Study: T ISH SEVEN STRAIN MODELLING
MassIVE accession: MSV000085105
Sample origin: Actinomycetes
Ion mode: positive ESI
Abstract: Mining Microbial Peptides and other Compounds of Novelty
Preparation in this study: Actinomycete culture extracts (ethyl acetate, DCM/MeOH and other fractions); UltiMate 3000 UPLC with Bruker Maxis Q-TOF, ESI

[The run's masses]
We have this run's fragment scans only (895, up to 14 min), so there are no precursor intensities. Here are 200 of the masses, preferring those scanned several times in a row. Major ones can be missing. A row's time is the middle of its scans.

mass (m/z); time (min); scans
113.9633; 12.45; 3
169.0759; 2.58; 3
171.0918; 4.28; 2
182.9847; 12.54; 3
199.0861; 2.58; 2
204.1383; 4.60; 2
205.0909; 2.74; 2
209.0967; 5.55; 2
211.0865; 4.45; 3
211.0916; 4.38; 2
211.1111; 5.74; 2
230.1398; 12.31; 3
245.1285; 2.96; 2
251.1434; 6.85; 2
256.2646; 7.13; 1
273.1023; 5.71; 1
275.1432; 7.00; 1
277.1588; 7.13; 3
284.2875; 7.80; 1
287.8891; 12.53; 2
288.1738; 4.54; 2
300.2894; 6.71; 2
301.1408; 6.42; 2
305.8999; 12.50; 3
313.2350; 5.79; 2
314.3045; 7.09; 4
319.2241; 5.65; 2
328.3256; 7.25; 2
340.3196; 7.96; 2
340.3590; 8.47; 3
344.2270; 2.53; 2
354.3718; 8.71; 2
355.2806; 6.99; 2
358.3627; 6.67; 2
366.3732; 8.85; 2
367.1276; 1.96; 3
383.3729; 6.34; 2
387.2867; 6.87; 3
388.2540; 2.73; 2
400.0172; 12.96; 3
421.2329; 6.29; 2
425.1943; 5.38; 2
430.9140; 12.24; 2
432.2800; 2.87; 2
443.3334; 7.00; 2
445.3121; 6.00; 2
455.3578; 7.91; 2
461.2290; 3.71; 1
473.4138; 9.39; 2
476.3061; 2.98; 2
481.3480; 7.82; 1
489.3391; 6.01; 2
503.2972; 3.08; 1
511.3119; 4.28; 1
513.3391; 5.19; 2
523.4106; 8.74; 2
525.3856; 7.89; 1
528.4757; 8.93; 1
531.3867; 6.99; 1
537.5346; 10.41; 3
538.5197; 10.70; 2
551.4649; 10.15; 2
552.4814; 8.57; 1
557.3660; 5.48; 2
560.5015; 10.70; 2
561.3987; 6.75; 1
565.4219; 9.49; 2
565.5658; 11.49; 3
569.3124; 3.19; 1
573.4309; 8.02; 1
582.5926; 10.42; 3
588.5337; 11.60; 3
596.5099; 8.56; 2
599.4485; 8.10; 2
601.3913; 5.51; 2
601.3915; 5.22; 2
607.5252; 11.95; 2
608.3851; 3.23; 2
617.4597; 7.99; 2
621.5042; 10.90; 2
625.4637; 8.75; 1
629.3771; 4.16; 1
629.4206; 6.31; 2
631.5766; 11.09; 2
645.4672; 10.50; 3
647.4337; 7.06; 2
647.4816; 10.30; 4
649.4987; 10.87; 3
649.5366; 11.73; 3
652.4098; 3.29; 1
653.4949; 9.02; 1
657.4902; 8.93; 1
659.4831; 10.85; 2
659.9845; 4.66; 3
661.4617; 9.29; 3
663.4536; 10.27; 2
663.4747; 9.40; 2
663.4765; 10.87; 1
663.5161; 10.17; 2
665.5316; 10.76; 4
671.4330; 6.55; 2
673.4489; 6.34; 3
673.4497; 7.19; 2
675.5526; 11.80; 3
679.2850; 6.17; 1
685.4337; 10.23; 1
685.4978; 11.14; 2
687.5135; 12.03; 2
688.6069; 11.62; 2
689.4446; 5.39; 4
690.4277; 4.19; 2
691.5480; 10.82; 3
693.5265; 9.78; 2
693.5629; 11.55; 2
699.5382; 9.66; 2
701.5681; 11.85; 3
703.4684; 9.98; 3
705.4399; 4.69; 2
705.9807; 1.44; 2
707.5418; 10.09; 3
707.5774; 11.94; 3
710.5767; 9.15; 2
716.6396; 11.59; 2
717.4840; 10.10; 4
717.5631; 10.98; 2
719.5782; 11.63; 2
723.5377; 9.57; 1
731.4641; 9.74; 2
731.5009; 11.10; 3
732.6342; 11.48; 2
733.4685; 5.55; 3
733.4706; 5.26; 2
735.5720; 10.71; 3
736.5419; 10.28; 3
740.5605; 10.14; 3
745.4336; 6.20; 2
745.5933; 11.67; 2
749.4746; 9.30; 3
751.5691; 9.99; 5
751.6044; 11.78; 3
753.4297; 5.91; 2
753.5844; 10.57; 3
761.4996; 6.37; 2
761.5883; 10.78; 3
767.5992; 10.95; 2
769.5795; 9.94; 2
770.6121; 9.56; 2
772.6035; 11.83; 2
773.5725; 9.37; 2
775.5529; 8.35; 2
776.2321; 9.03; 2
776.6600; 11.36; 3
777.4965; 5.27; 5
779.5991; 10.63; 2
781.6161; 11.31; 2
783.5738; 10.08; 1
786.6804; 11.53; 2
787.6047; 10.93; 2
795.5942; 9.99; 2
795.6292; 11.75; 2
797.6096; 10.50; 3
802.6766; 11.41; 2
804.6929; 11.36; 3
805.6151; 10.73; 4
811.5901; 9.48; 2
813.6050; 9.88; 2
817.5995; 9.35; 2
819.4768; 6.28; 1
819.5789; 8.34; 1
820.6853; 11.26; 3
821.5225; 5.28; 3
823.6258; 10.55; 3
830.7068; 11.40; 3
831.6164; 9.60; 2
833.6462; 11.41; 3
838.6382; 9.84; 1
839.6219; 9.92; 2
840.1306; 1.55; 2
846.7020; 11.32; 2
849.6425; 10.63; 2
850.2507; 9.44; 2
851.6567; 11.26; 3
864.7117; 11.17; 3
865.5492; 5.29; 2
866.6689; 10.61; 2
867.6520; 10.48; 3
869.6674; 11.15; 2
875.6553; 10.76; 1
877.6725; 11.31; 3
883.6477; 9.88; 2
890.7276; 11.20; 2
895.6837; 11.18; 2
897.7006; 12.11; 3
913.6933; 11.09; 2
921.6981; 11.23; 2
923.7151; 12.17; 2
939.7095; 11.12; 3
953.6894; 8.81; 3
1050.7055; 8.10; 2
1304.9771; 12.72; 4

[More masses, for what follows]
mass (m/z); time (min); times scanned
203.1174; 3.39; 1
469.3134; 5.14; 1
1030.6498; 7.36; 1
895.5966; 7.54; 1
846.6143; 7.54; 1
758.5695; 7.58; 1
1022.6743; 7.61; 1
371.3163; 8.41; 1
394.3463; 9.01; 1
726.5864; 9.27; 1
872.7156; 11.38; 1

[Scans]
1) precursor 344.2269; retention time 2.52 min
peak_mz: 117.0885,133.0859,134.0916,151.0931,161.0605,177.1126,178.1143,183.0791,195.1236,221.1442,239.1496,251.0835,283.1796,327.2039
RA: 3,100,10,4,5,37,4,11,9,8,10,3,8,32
heptaethylene glycol, OCCOCCOCCOCCOCCOCCOCCO; C14H30O8, [M+NH4]+. No standard was run. Class: Organooxygen compounds.
Chance of each structure for C14H30O8 [M+NH4]+:
  0.95 heptaethylene glycol, OCCOCCOCCOCCOCCOCCOCCO
  0.05 other

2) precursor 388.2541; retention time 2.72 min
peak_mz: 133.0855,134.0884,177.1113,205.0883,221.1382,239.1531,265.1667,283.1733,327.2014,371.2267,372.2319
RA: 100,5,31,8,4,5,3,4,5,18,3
Octaethylene glycol, OCCOCCOCCOCCOCCOCCOCCOCCO; C16H34O9, [M+NH4]+. No standard was run. Class: Organooxygen compounds.
Chance of each structure for C16H34O9 [M+NH4]+:
  0.90 Octaethylene glycol, OCCOCCOCCOCCOCCOCCOCCOCCO
  0.10 other

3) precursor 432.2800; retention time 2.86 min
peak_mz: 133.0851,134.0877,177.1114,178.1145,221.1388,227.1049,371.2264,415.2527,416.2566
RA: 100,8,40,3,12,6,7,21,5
Nonaethylene glycol, OCCOCCOCCOCCOCCOCCOCCOCCOCCO; C18H38O10, [M+NH4]+. No standard was run. Class: Organooxygen compounds.
Chance of each structure for C18H38O10 [M+NH4]+:
  0.91 Nonaethylene glycol, OCCOCCOCCOCCOCCOCCOCCOCCOCCO
  0.09 other

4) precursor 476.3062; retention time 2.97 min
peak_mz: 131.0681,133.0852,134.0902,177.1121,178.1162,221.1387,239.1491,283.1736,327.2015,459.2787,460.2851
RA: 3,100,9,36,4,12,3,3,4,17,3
Precursor loses NH3 to 459.2787. Likely decaethylene glycol, OCCOCCOCCOCCOCCOCCOCCOCCOCCOCCO (C20H42O11, [M+NH4]+). Class: Organooxygen compounds.
Chance of each structure for C20H42O11 [M+NH4]+:
  0.87 decaethylene glycol, OCCOCCOCCOCCOCCOCCOCCOCCOCCOCCO
  0.13 other

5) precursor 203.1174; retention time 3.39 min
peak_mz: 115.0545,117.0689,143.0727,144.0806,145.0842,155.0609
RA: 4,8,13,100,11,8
Fragment formulas: 155.0609 C10H7N2+, 144.0806 C10H10N+, 117.0689 C9H9+, 115.0545 C9H7+. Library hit: N-Acetyltryptamine; C12H14N2O; [M+H]+; CC(=O)NCCc1c[nH]c2ccccc12. Class: Indoles and derivatives.

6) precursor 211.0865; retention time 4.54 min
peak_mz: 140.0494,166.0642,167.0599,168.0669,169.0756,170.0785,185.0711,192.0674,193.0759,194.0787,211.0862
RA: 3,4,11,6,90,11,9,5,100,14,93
Peaks explained: 193.0759 C13H9N2+, 169.0756 C11H9N2+. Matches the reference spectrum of 1-acetyl beta carboline. Formula C13H10N2O, ion [M+H]+, structure CC(=O)c1nccc2c1[nH]c1ccccc12. (Harmala alkaloids)

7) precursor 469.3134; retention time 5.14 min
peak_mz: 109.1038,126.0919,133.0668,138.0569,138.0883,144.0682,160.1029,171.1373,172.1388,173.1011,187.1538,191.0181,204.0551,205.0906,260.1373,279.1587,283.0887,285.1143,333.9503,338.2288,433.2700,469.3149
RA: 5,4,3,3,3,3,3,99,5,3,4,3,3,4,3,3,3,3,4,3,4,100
[M+Na]+ of C24H46O7; best candidate, uncertain: Tetraethylene glycol di(2-ethylhexanoate), CCCCC(CC)C(=O)OCCOCCOCCOCCOC(=O)C(CC)CCCC.
Chance of each structure for C24H46O7 [M+Na]+:
  0.52 Tetraethylene glycol di(2-ethylhexanoate), CCCCC(CC)C(=O)OCCOCCOCCOCCOC(=O)C(CC)CCCC
  0.04 2-[2-[2-(2-octanoyloxyethoxy)ethoxy]ethoxy]ethyl octanoate, CCCCCCCC(=O)OCCOCCOCCOCCOC(=O)CCCCCCC
  0.44 other

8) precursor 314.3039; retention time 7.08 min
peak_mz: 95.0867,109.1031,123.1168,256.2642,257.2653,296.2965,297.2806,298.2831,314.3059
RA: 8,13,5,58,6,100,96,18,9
Formula C19H39NO2, ion [M+H]+. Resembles Heptadecanoyl Ethanolamide (CCCCCCCCCCCCCCCCC(=O)NCCO) but not peak for peak; possibly an isomer. Branching and double-bond position are not determined by this spectrum. Compound class: Organic nitrogen compounds > Organonitrogen compounds.

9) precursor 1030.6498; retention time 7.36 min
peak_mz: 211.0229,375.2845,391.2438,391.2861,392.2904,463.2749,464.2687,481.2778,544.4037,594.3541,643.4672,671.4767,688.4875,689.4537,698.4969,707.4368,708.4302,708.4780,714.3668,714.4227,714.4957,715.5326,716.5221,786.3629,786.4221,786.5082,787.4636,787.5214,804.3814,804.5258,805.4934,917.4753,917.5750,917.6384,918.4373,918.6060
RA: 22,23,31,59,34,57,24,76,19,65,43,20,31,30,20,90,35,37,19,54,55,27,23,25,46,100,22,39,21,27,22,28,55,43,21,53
Tentatively Digyalipopeptide A, CC(C)CCCCCCCCCC1CC(=O)NC(CCC(=O)O)C(=O)NC(C(C)C)C(=O)NC(CC(=O)O)C(=O)NC(CC(C)C)C(=O)NC(C(C)C)C(=O)NC(CC(C)C)C(=O)NC(C(C)C)C(=O)O1 or a related isomer (C51H89N7O13, [M+Na]+). Another ion of the same compound would help confirm this.

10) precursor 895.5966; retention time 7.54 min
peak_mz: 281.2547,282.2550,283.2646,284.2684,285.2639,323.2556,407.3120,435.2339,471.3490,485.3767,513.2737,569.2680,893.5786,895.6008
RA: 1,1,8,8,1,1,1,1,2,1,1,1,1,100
Tentatively CCCCCCCCCCCCCCCC(=O)OCCOCCOCCOCCOCCOCCOCCOCCOCCOCCOCCOCCOCCOCCO or a related isomer (C44H88O16, [M+Na]+). A better scan would help confirm this.

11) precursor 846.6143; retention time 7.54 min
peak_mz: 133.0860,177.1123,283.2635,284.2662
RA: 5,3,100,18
Peaks explained: 283.2635 C18H35O2+, 133.0860 C6H13O3+. Likely CCCCCCCCCCCCCCCC(=O)OCCOCCOCCOCCOCCOCCOCCOCCOCCOCCOCCOCCOCCO or a close isomer (C42H84O15, [M+NH4]+). Class: Fatty Acyls.

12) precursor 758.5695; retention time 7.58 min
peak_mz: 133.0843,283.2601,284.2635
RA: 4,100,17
Likely CCCCCCCCCCCCCCCC(=O)OCCOCCOCCOCCOCCOCCOCCOCCOCCOCCOCCO or a close isomer (C38H76O13, [M+NH4]+). Class: Fatty Acyls.

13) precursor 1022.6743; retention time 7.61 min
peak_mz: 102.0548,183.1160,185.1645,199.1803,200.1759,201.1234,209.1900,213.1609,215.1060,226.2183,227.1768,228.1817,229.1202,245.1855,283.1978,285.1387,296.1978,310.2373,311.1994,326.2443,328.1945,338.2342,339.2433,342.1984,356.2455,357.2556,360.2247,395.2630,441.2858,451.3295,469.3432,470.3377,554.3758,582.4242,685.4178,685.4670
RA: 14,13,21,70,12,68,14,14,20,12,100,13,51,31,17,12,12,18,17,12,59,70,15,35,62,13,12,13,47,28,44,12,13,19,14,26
Assigned ions: 356.2455 C20H30N5O+, 227.1768 C12H23N2O2+, 201.1234 C9H17N2O3+, 199.1803 C11H23N2O+. Likely Surfactin B, CC(C)CCCCCCCCC1CC(=O)NC(CCC(=O)O)C(=O)NC(CC(C)C)C(=O)NC(CC(C)C)C(=O)NC(C(C)C)C(=O)NC(CC(=O)O)C(=O)NC(CC(C)C)C(=O)NC(CC(C)C)C(=O)O1 or a close isomer (C52H91N7O13, [M+H]+). Class: Peptidomimetics.
Chance of each structure for C52H91N7O13 [M+H]+:
  0.35 Surfactin B, CC(C)CCCCCCCCC1CC(=O)NC(CCC(=O)O)C(=O)NC(CC(C)C)C(=O)NC(CC(C)C)C(=O)NC(C(C)C)C(=O)NC(CC(=O)O)C(=O)NC(CC(C)C)C(=O)NC(CC(C)C)C(=O)O1
  0.11 CCC(C)C1NC(=O)C(CC(C)C)NC(=O)C(CC(=O)O)NC(=O)C(C(C)C)NC(=O)C(CC(C)C)NC(=O)C(CC(C)C)NC(=O)C(CCC(=O)O)NC(=O)CC(CCCCCCCCC(C)C)OC1=O
  0.11 Surfactin, CCCCCCCCCCCC1CC(=O)NC(CCC(=O)O)C(=O)NC(CC(C)C)C(=O)NC(CC(C)C)C(=O)NC(C(C)C)C(=O)NC(CC(=O)O)C(=O)NC(CC(C)C)C(=O)NC(CC(C)C)C(=O)O1
  0.06 CCC(C)CCCCCCCC1CC(=O)NC(CCC(=O)O)C(=O)NC(CC(C)C)C(=O)NC(CC(C)C)C(=O)NC(C(C)C)C(=O)NC(CC(=O)O)C(=O)NC(CC(C)C)C(=O)NC(CC(C)C)C(=O)O1
  0.37 other

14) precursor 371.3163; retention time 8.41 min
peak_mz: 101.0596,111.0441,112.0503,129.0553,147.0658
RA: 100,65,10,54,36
Fragment formulas: 129.0553 C6H9O3+, 111.0441 C6H7O2+, 101.0596 C5H9O2+. Likely Di(2-ethylhexyl) adipate, CCCCC(CC)COC(=O)CCCCC(=O)OCC(CC)CCCC (C22H42O4, [M+H]+). Class: Fatty Acyls.
Chance of each structure for C22H42O4 [M+H]+:
  0.84 Di(2-ethylhexyl) adipate, CCCCC(CC)COC(=O)CCCCC(=O)OCC(CC)CCCC
  0.16 other

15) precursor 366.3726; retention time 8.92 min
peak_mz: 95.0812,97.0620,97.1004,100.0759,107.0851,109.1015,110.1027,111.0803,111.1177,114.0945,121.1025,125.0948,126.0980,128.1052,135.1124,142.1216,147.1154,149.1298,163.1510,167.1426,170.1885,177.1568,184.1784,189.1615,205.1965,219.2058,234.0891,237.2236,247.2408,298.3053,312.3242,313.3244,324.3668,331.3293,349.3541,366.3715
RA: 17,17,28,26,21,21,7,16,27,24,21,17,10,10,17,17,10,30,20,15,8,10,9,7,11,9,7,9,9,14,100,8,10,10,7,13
Likely the lipid FA 24:1 amide (C24H47NO, [M+H]+).

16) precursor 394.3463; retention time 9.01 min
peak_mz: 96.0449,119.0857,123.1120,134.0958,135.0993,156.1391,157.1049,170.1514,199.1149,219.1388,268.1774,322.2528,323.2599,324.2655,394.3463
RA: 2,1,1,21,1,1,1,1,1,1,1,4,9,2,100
Likely DODPA, CC(C)(C)CC(C)(C)c1ccc(Nc2ccc(C(C)(C)CC(C)(C)C)cc2)cc1 (C28H43N, [M+H]+). Class: Benzene and substituted derivatives. A better scan would help confirm this.
Chance of each structure for C28H43N [M+H]+:
  0.76 DODPA, CC(C)(C)CC(C)(C)c1ccc(Nc2ccc(C(C)(C)CC(C)(C)C)cc2)cc1
  0.24 other

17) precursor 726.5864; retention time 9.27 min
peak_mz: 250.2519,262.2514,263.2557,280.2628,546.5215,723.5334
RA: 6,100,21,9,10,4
A weak lead: HexCer 36:2;O2, C42H79NO8, [M+H]+.

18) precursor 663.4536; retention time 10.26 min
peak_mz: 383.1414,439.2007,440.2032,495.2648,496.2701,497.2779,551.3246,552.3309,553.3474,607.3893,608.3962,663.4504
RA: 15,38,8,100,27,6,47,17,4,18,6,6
Neutral losses: C4H8 (butene) to 607.3893. Neutral formula C42H63O4P ([M+H]+); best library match Tris(2,4-di-tert-butylphenyl)phosphate, SMILES CC(C)(C)c1ccc(OP(=O)(Oc2ccc(C(C)(C)C)cc2C(C)(C)C)Oc2ccc(C(C)(C)C)cc2C(C)(C)C)c(C(C)(C)C)c1. Class: Organic acids and derivatives > Organic phosphoric acids and derivatives.

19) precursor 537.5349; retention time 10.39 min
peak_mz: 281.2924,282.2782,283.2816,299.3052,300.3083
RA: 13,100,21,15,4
Assigned ions: 299.3052 C18H39N2O+, 282.2782 C18H36NO+. Tentatively N-[2-(hexadecanoylamino)ethyl]hexadecanamide, CCCCCCCCCCCCCCCC(=O)NCCNC(=O)CCCCCCCCCCCCCCC or a related isomer (C34H68N2O2, [M+H]+). Class: Fatty Acyls.

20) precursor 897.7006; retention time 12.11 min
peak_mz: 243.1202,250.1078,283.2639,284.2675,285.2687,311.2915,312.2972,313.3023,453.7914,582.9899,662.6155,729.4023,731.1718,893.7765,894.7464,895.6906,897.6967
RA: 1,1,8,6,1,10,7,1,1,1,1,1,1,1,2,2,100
Tentatively CCCCCCCCCCCCCCCCCC(=O)OCCOCCOCCOCCOCCOCCOCCOCCOC(=O)CCCCCCCCCCCCCCC or a related isomer (C50H98O11, [M+Na]+). Class: Glycerolipids. Another ion of the same compound would help confirm this.

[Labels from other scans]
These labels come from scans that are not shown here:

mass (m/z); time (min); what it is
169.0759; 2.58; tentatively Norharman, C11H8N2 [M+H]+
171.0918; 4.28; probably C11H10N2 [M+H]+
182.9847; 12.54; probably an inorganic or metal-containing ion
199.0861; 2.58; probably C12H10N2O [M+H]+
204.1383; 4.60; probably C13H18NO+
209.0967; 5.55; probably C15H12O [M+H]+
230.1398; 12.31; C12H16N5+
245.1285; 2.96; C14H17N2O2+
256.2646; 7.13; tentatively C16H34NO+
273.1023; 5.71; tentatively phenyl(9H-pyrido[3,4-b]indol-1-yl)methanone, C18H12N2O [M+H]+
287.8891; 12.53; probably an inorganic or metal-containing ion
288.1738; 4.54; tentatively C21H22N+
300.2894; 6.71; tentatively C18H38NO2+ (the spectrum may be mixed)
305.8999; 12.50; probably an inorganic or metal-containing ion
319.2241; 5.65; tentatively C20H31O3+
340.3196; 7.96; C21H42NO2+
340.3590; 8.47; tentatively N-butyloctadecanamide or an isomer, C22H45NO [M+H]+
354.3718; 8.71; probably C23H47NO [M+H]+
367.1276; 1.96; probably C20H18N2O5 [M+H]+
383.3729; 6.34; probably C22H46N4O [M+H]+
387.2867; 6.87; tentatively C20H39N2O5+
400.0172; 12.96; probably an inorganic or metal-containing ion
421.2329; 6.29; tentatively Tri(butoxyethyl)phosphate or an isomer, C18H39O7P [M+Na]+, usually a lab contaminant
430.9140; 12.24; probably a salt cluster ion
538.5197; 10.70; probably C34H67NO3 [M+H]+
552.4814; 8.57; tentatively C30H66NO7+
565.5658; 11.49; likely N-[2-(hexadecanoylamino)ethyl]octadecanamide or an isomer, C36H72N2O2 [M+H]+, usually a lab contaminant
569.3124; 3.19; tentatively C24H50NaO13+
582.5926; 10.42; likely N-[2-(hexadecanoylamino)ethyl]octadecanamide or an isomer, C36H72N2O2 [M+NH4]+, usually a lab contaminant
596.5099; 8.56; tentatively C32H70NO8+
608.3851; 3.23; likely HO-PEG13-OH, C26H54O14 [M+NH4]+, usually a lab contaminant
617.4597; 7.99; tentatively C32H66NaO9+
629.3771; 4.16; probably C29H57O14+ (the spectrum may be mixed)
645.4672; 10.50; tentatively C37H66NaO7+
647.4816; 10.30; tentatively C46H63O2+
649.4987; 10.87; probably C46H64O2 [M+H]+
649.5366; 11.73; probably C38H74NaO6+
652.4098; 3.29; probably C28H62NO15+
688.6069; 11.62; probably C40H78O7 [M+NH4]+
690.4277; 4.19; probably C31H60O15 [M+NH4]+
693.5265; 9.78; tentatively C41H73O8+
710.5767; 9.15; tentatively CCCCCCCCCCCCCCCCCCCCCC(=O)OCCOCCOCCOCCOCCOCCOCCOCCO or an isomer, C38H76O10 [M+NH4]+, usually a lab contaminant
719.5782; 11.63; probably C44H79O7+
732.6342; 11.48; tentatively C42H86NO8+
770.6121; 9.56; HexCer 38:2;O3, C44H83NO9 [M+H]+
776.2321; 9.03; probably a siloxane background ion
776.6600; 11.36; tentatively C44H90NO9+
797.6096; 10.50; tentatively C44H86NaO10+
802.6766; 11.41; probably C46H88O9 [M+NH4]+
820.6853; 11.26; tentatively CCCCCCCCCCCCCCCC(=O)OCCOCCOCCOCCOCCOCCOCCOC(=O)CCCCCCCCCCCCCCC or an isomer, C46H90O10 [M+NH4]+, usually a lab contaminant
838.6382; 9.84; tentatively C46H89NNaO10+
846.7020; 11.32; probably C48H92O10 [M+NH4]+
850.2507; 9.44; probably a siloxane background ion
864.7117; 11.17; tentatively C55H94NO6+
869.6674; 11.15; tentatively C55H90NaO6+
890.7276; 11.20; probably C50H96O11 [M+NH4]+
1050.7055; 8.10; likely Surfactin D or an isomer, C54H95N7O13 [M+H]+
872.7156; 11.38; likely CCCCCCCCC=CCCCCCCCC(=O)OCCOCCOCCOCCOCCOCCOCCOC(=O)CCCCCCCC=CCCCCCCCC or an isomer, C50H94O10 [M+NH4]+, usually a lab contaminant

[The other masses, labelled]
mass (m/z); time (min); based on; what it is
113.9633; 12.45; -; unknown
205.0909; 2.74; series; likely an ethoxylated polymer, in a series 44.026 Da apart in neutral mass
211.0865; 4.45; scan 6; putatively 1-acetyl beta carboline, C13H10N2O [M+H]+
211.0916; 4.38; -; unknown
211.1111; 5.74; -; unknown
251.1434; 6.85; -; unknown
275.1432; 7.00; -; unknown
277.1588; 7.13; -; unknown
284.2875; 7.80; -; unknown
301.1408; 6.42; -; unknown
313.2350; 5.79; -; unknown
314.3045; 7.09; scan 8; tentatively Heptadecanoyl Ethanolamide or an isomer, C19H39NO2 [M+H]+
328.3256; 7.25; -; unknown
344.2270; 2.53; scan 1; heptaethylene glycol, C14H30O8 [M+NH4]+, usually a lab contaminant
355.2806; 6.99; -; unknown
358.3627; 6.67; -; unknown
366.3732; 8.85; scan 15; likely FA 24:1 amide, C24H47NO [M+H]+, usually a lab contaminant
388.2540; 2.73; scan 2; Octaethylene glycol, C16H34O9 [M+NH4]+, usually a lab contaminant
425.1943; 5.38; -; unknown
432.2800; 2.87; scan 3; Nonaethylene glycol, C18H38O10 [M+NH4]+, usually a lab contaminant
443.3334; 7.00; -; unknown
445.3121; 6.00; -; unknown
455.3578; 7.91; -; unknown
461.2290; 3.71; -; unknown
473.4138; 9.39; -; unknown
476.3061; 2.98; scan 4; likely decaethylene glycol, C20H42O11 [M+NH4]+, usually a lab contaminant
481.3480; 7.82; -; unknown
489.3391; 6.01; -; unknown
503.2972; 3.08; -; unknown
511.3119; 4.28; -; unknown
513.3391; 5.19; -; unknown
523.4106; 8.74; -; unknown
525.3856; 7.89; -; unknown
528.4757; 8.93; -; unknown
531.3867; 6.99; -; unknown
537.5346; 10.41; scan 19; tentatively N-[2-(hexadecanoylamino)ethyl]hexadecanamide or an isomer, C34H68N2O2 [M+H]+, usually a lab contaminant
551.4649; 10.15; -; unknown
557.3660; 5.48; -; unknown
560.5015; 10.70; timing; probably [M+Na]+ of the molecule that gives 538.5197 (C34H67NO3)
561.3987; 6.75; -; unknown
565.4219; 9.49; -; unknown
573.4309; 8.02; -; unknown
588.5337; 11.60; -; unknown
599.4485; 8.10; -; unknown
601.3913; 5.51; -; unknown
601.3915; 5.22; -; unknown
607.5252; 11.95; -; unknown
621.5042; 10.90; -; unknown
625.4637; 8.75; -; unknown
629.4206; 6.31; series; likely an ethoxylated polymer, in a series 44.026 Da apart in neutral mass
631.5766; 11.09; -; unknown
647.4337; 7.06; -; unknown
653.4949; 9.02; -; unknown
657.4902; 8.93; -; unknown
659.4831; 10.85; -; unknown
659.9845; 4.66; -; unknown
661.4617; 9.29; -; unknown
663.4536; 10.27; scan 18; putatively Tris(2,4-di-tert-butylphenyl)phosphate, C42H63O4P [M+H]+, usually a lab contaminant
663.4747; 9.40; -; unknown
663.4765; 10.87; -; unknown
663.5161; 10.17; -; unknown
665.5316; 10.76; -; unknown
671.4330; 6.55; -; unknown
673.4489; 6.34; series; likely an ethoxylated polymer, in a series 44.026 Da apart in neutral mass
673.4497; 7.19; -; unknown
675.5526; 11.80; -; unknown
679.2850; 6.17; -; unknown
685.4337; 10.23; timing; probably [M+Na]+ of the molecule that gives 663.4536 (putatively Tris(2,4-di-tert-butylphenyl)phosphate), usually a lab contaminant
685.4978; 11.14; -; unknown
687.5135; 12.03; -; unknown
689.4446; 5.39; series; likely an ethoxylated polymer, in a series 44.026 Da apart in neutral mass
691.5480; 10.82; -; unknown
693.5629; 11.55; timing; probably [M+Na]+ of the molecule that gives 688.6069 (C40H78O7)
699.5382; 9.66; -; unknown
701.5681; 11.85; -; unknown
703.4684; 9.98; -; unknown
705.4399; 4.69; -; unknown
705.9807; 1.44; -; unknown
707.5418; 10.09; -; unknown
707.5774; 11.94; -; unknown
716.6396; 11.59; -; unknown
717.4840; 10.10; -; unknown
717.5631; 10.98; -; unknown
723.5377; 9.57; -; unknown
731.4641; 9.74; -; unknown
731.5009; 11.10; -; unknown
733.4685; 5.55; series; likely an ethoxylated polymer, in a series 44.026 Da apart in neutral mass
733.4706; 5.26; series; likely an ethoxylated polymer, in a series 44.026 Da apart in neutral mass
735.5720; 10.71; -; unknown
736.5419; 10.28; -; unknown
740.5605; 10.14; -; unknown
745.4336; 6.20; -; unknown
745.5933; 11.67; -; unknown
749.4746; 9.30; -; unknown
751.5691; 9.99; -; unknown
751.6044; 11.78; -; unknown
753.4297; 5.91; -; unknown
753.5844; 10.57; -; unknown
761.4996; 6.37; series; likely an ethoxylated polymer, in a series 44.026 Da apart in neutral mass
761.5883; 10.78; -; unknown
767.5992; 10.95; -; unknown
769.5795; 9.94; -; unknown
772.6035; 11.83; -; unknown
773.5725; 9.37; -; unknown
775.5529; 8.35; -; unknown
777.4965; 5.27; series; likely an ethoxylated polymer, in a series 44.026 Da apart in neutral mass
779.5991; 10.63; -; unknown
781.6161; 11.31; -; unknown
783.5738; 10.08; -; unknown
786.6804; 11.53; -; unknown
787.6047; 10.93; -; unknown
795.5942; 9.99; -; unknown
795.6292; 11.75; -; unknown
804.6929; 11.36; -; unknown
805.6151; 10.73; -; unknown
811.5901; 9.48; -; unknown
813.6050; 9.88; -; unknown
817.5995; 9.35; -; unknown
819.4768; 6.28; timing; probably [2M+Na]+ of the molecule that gives 421.2329 (tentatively Tri(butoxyethyl)phosphate or an isomer), usually a lab contaminant
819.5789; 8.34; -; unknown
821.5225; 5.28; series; likely an ethoxylated polymer, in a series 44.026 Da apart in neutral mass
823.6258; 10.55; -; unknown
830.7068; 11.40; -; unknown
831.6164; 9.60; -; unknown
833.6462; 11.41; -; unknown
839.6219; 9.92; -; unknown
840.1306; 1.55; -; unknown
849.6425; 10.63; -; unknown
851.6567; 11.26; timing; probably [M+Na]+ of the molecule that gives 846.7020 (C48H92O10)
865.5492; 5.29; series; likely an ethoxylated polymer, in a series 44.026 Da apart in neutral mass
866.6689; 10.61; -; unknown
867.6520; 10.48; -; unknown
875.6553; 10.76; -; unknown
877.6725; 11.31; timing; probably [M+Na]+ of the molecule that gives 872.7156 (C50H94O10), usually a lab contaminant
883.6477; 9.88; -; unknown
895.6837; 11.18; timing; probably [M+Na]+ of the molecule that gives 890.7276 (C50H96O11)
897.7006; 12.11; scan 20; tentatively CCCCCCCCCCCCCCCCCC(=O)OCCOCCOCCOCCOCCOCCOCCOCCOC(=O)CCCCCCCCCCCCCCC or an isomer, C50H98O11 [M+Na]+, usually a lab contaminant
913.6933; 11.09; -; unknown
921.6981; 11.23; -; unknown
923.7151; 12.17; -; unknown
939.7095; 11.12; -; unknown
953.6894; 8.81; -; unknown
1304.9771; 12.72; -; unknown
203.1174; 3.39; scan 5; putatively N-Acetyltryptamine, C12H14N2O [M+H]+
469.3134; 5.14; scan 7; tentatively Tetraethylene glycol di(2-ethylhexanoate), C24H46O7 [M+Na]+, usually a lab contaminant
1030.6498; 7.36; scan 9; tentatively Digyalipopeptide A or an isomer, C51H89N7O13 [M+Na]+
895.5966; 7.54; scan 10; tentatively CCCCCCCCCCCCCCCC(=O)OCCOCCOCCOCCOCCOCCOCCOCCOCCOCCOCCOCCOCCOCCO or an isomer, C44H88O16 [M+Na]+, usually a lab contaminant
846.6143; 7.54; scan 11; likely CCCCCCCCCCCCCCCC(=O)OCCOCCOCCOCCOCCOCCOCCOCCOCCOCCOCCOCCOCCO or an isomer, C42H84O15 [M+NH4]+, usually a lab contaminant
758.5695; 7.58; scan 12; likely CCCCCCCCCCCCCCCC(=O)OCCOCCOCCOCCOCCOCCOCCOCCOCCOCCOCCO or an isomer, C38H76O13 [M+NH4]+, usually a lab contaminant
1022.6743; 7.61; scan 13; likely Surfactin B or an isomer, C52H91N7O13 [M+H]+
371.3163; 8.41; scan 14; likely Di(2-ethylhexyl) adipate, C22H42O4 [M+H]+, usually a lab contaminant
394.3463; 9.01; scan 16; likely DODPA, C28H43N [M+H]+, usually a lab contaminant
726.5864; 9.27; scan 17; tentatively HexCer 36:2;O2, C42H79NO8 [M+H]+

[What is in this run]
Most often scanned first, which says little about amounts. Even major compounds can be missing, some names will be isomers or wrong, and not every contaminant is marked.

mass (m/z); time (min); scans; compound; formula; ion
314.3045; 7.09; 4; tentatively Heptadecanoyl Ethanolamide or an isomer; C19H39NO2; [M+H]+
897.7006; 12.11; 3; tentatively CCCCCCCCCCCCCCCCCC(=O)OCCOCCOCCOCCOCCOCCOCCOCCOC(=O)CCCCCCCCCCCCCCC or an isomer, usually a lab contaminant; C50H98O11; [M+Na]+
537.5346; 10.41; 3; tentatively N-[2-(hexadecanoylamino)ethyl]hexadecanamide or an isomer, usually a lab contaminant; C34H68N2O2; [M+H]+
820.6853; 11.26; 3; tentatively CCCCCCCCCCCCCCCC(=O)OCCOCCOCCOCCOCCOCCOCCOC(=O)CCCCCCCCCCCCCCC or an isomer, usually a lab contaminant; C46H90O10; [M+NH4]+
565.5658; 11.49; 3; likely N-[2-(hexadecanoylamino)ethyl]octadecanamide or an isomer, usually a lab contaminant; C36H72N2O2; [M+H]+
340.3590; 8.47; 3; tentatively N-butyloctadecanamide or an isomer; C22H45NO; [M+H]+
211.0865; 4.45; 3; putatively 1-acetyl beta carboline; C13H10N2O; [M+H]+
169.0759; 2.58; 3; tentatively Norharman; C11H8N2; [M+H]+
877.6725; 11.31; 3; likely CCCCCCCCC=CCCCCCCCC(=O)OCCOCCOCCOCCOCCOCCOCCOC(=O)CCCCCCCC=CCCCCCCCC or an isomer, usually a lab contaminant; C50H94O10; probably [M+Na]+
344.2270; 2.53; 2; heptaethylene glycol, usually a lab contaminant; C14H30O8; [M+NH4]+
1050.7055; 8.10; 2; likely Surfactin D or an isomer; C54H95N7O13; [M+H]+
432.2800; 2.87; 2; Nonaethylene glycol, usually a lab contaminant; C18H38O10; [M+NH4]+
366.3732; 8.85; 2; likely FA 24:1 amide, usually a lab contaminant; C24H47NO; [M+H]+
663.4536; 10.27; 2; putatively Tris(2,4-di-tert-butylphenyl)phosphate, usually a lab contaminant; C42H63O4P; [M+H]+
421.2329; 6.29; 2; tentatively Tri(butoxyethyl)phosphate or an isomer, usually a lab contaminant; C18H39O7P; [M+Na]+
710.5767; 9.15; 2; tentatively CCCCCCCCCCCCCCCCCCCCCC(=O)OCCOCCOCCOCCOCCOCCOCCOCCO or an isomer, usually a lab contaminant; C38H76O10; [M+NH4]+
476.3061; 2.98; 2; likely decaethylene glycol, usually a lab contaminant; C20H42O11; [M+NH4]+
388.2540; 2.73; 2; Octaethylene glycol, usually a lab contaminant; C16H34O9; [M+NH4]+
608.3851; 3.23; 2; likely HO-PEG13-OH, usually a lab contaminant; C26H54O14; [M+NH4]+
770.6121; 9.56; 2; HexCer 38:2;O3; C44H83NO9; [M+H]+
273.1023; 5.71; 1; tentatively phenyl(9H-pyrido[3,4-b]indol-1-yl)methanone; C18H12N2O; [M+H]+
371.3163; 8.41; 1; likely Di(2-ethylhexyl) adipate, usually a lab contaminant; C22H42O4; [M+H]+
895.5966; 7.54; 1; tentatively CCCCCCCCCCCCCCCC(=O)OCCOCCOCCOCCOCCOCCOCCOCCOCCOCCOCCOCCOCCOCCO or an isomer, usually a lab contaminant; C44H88O16; [M+Na]+
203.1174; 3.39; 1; putatively N-Acetyltryptamine; C12H14N2O; [M+H]+
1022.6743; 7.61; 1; likely Surfactin B or an isomer; C52H91N7O13; [M+H]+
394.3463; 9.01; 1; likely DODPA, usually a lab contaminant; C28H43N; [M+H]+
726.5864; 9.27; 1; tentatively HexCer 36:2;O2; C42H79NO8; [M+H]+
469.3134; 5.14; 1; tentatively Tetraethylene glycol di(2-ethylhexanoate), usually a lab contaminant; C24H46O7; [M+Na]+
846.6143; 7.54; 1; likely CCCCCCCCCCCCCCCC(=O)OCCOCCOCCOCCOCCOCCOCCOCCOCCOCCOCCOCCOCCO or an isomer, usually a lab contaminant; C42H84O15; [M+NH4]+
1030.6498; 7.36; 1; tentatively Digyalipopeptide A or an isomer; C51H89N7O13; [M+Na]+
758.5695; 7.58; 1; likely CCCCCCCCCCCCCCCC(=O)OCCOCCOCCOCCOCCOCCOCCOCCOCCOCCOCCO or an isomer, usually a lab contaminant; C38H76O13; [M+NH4]+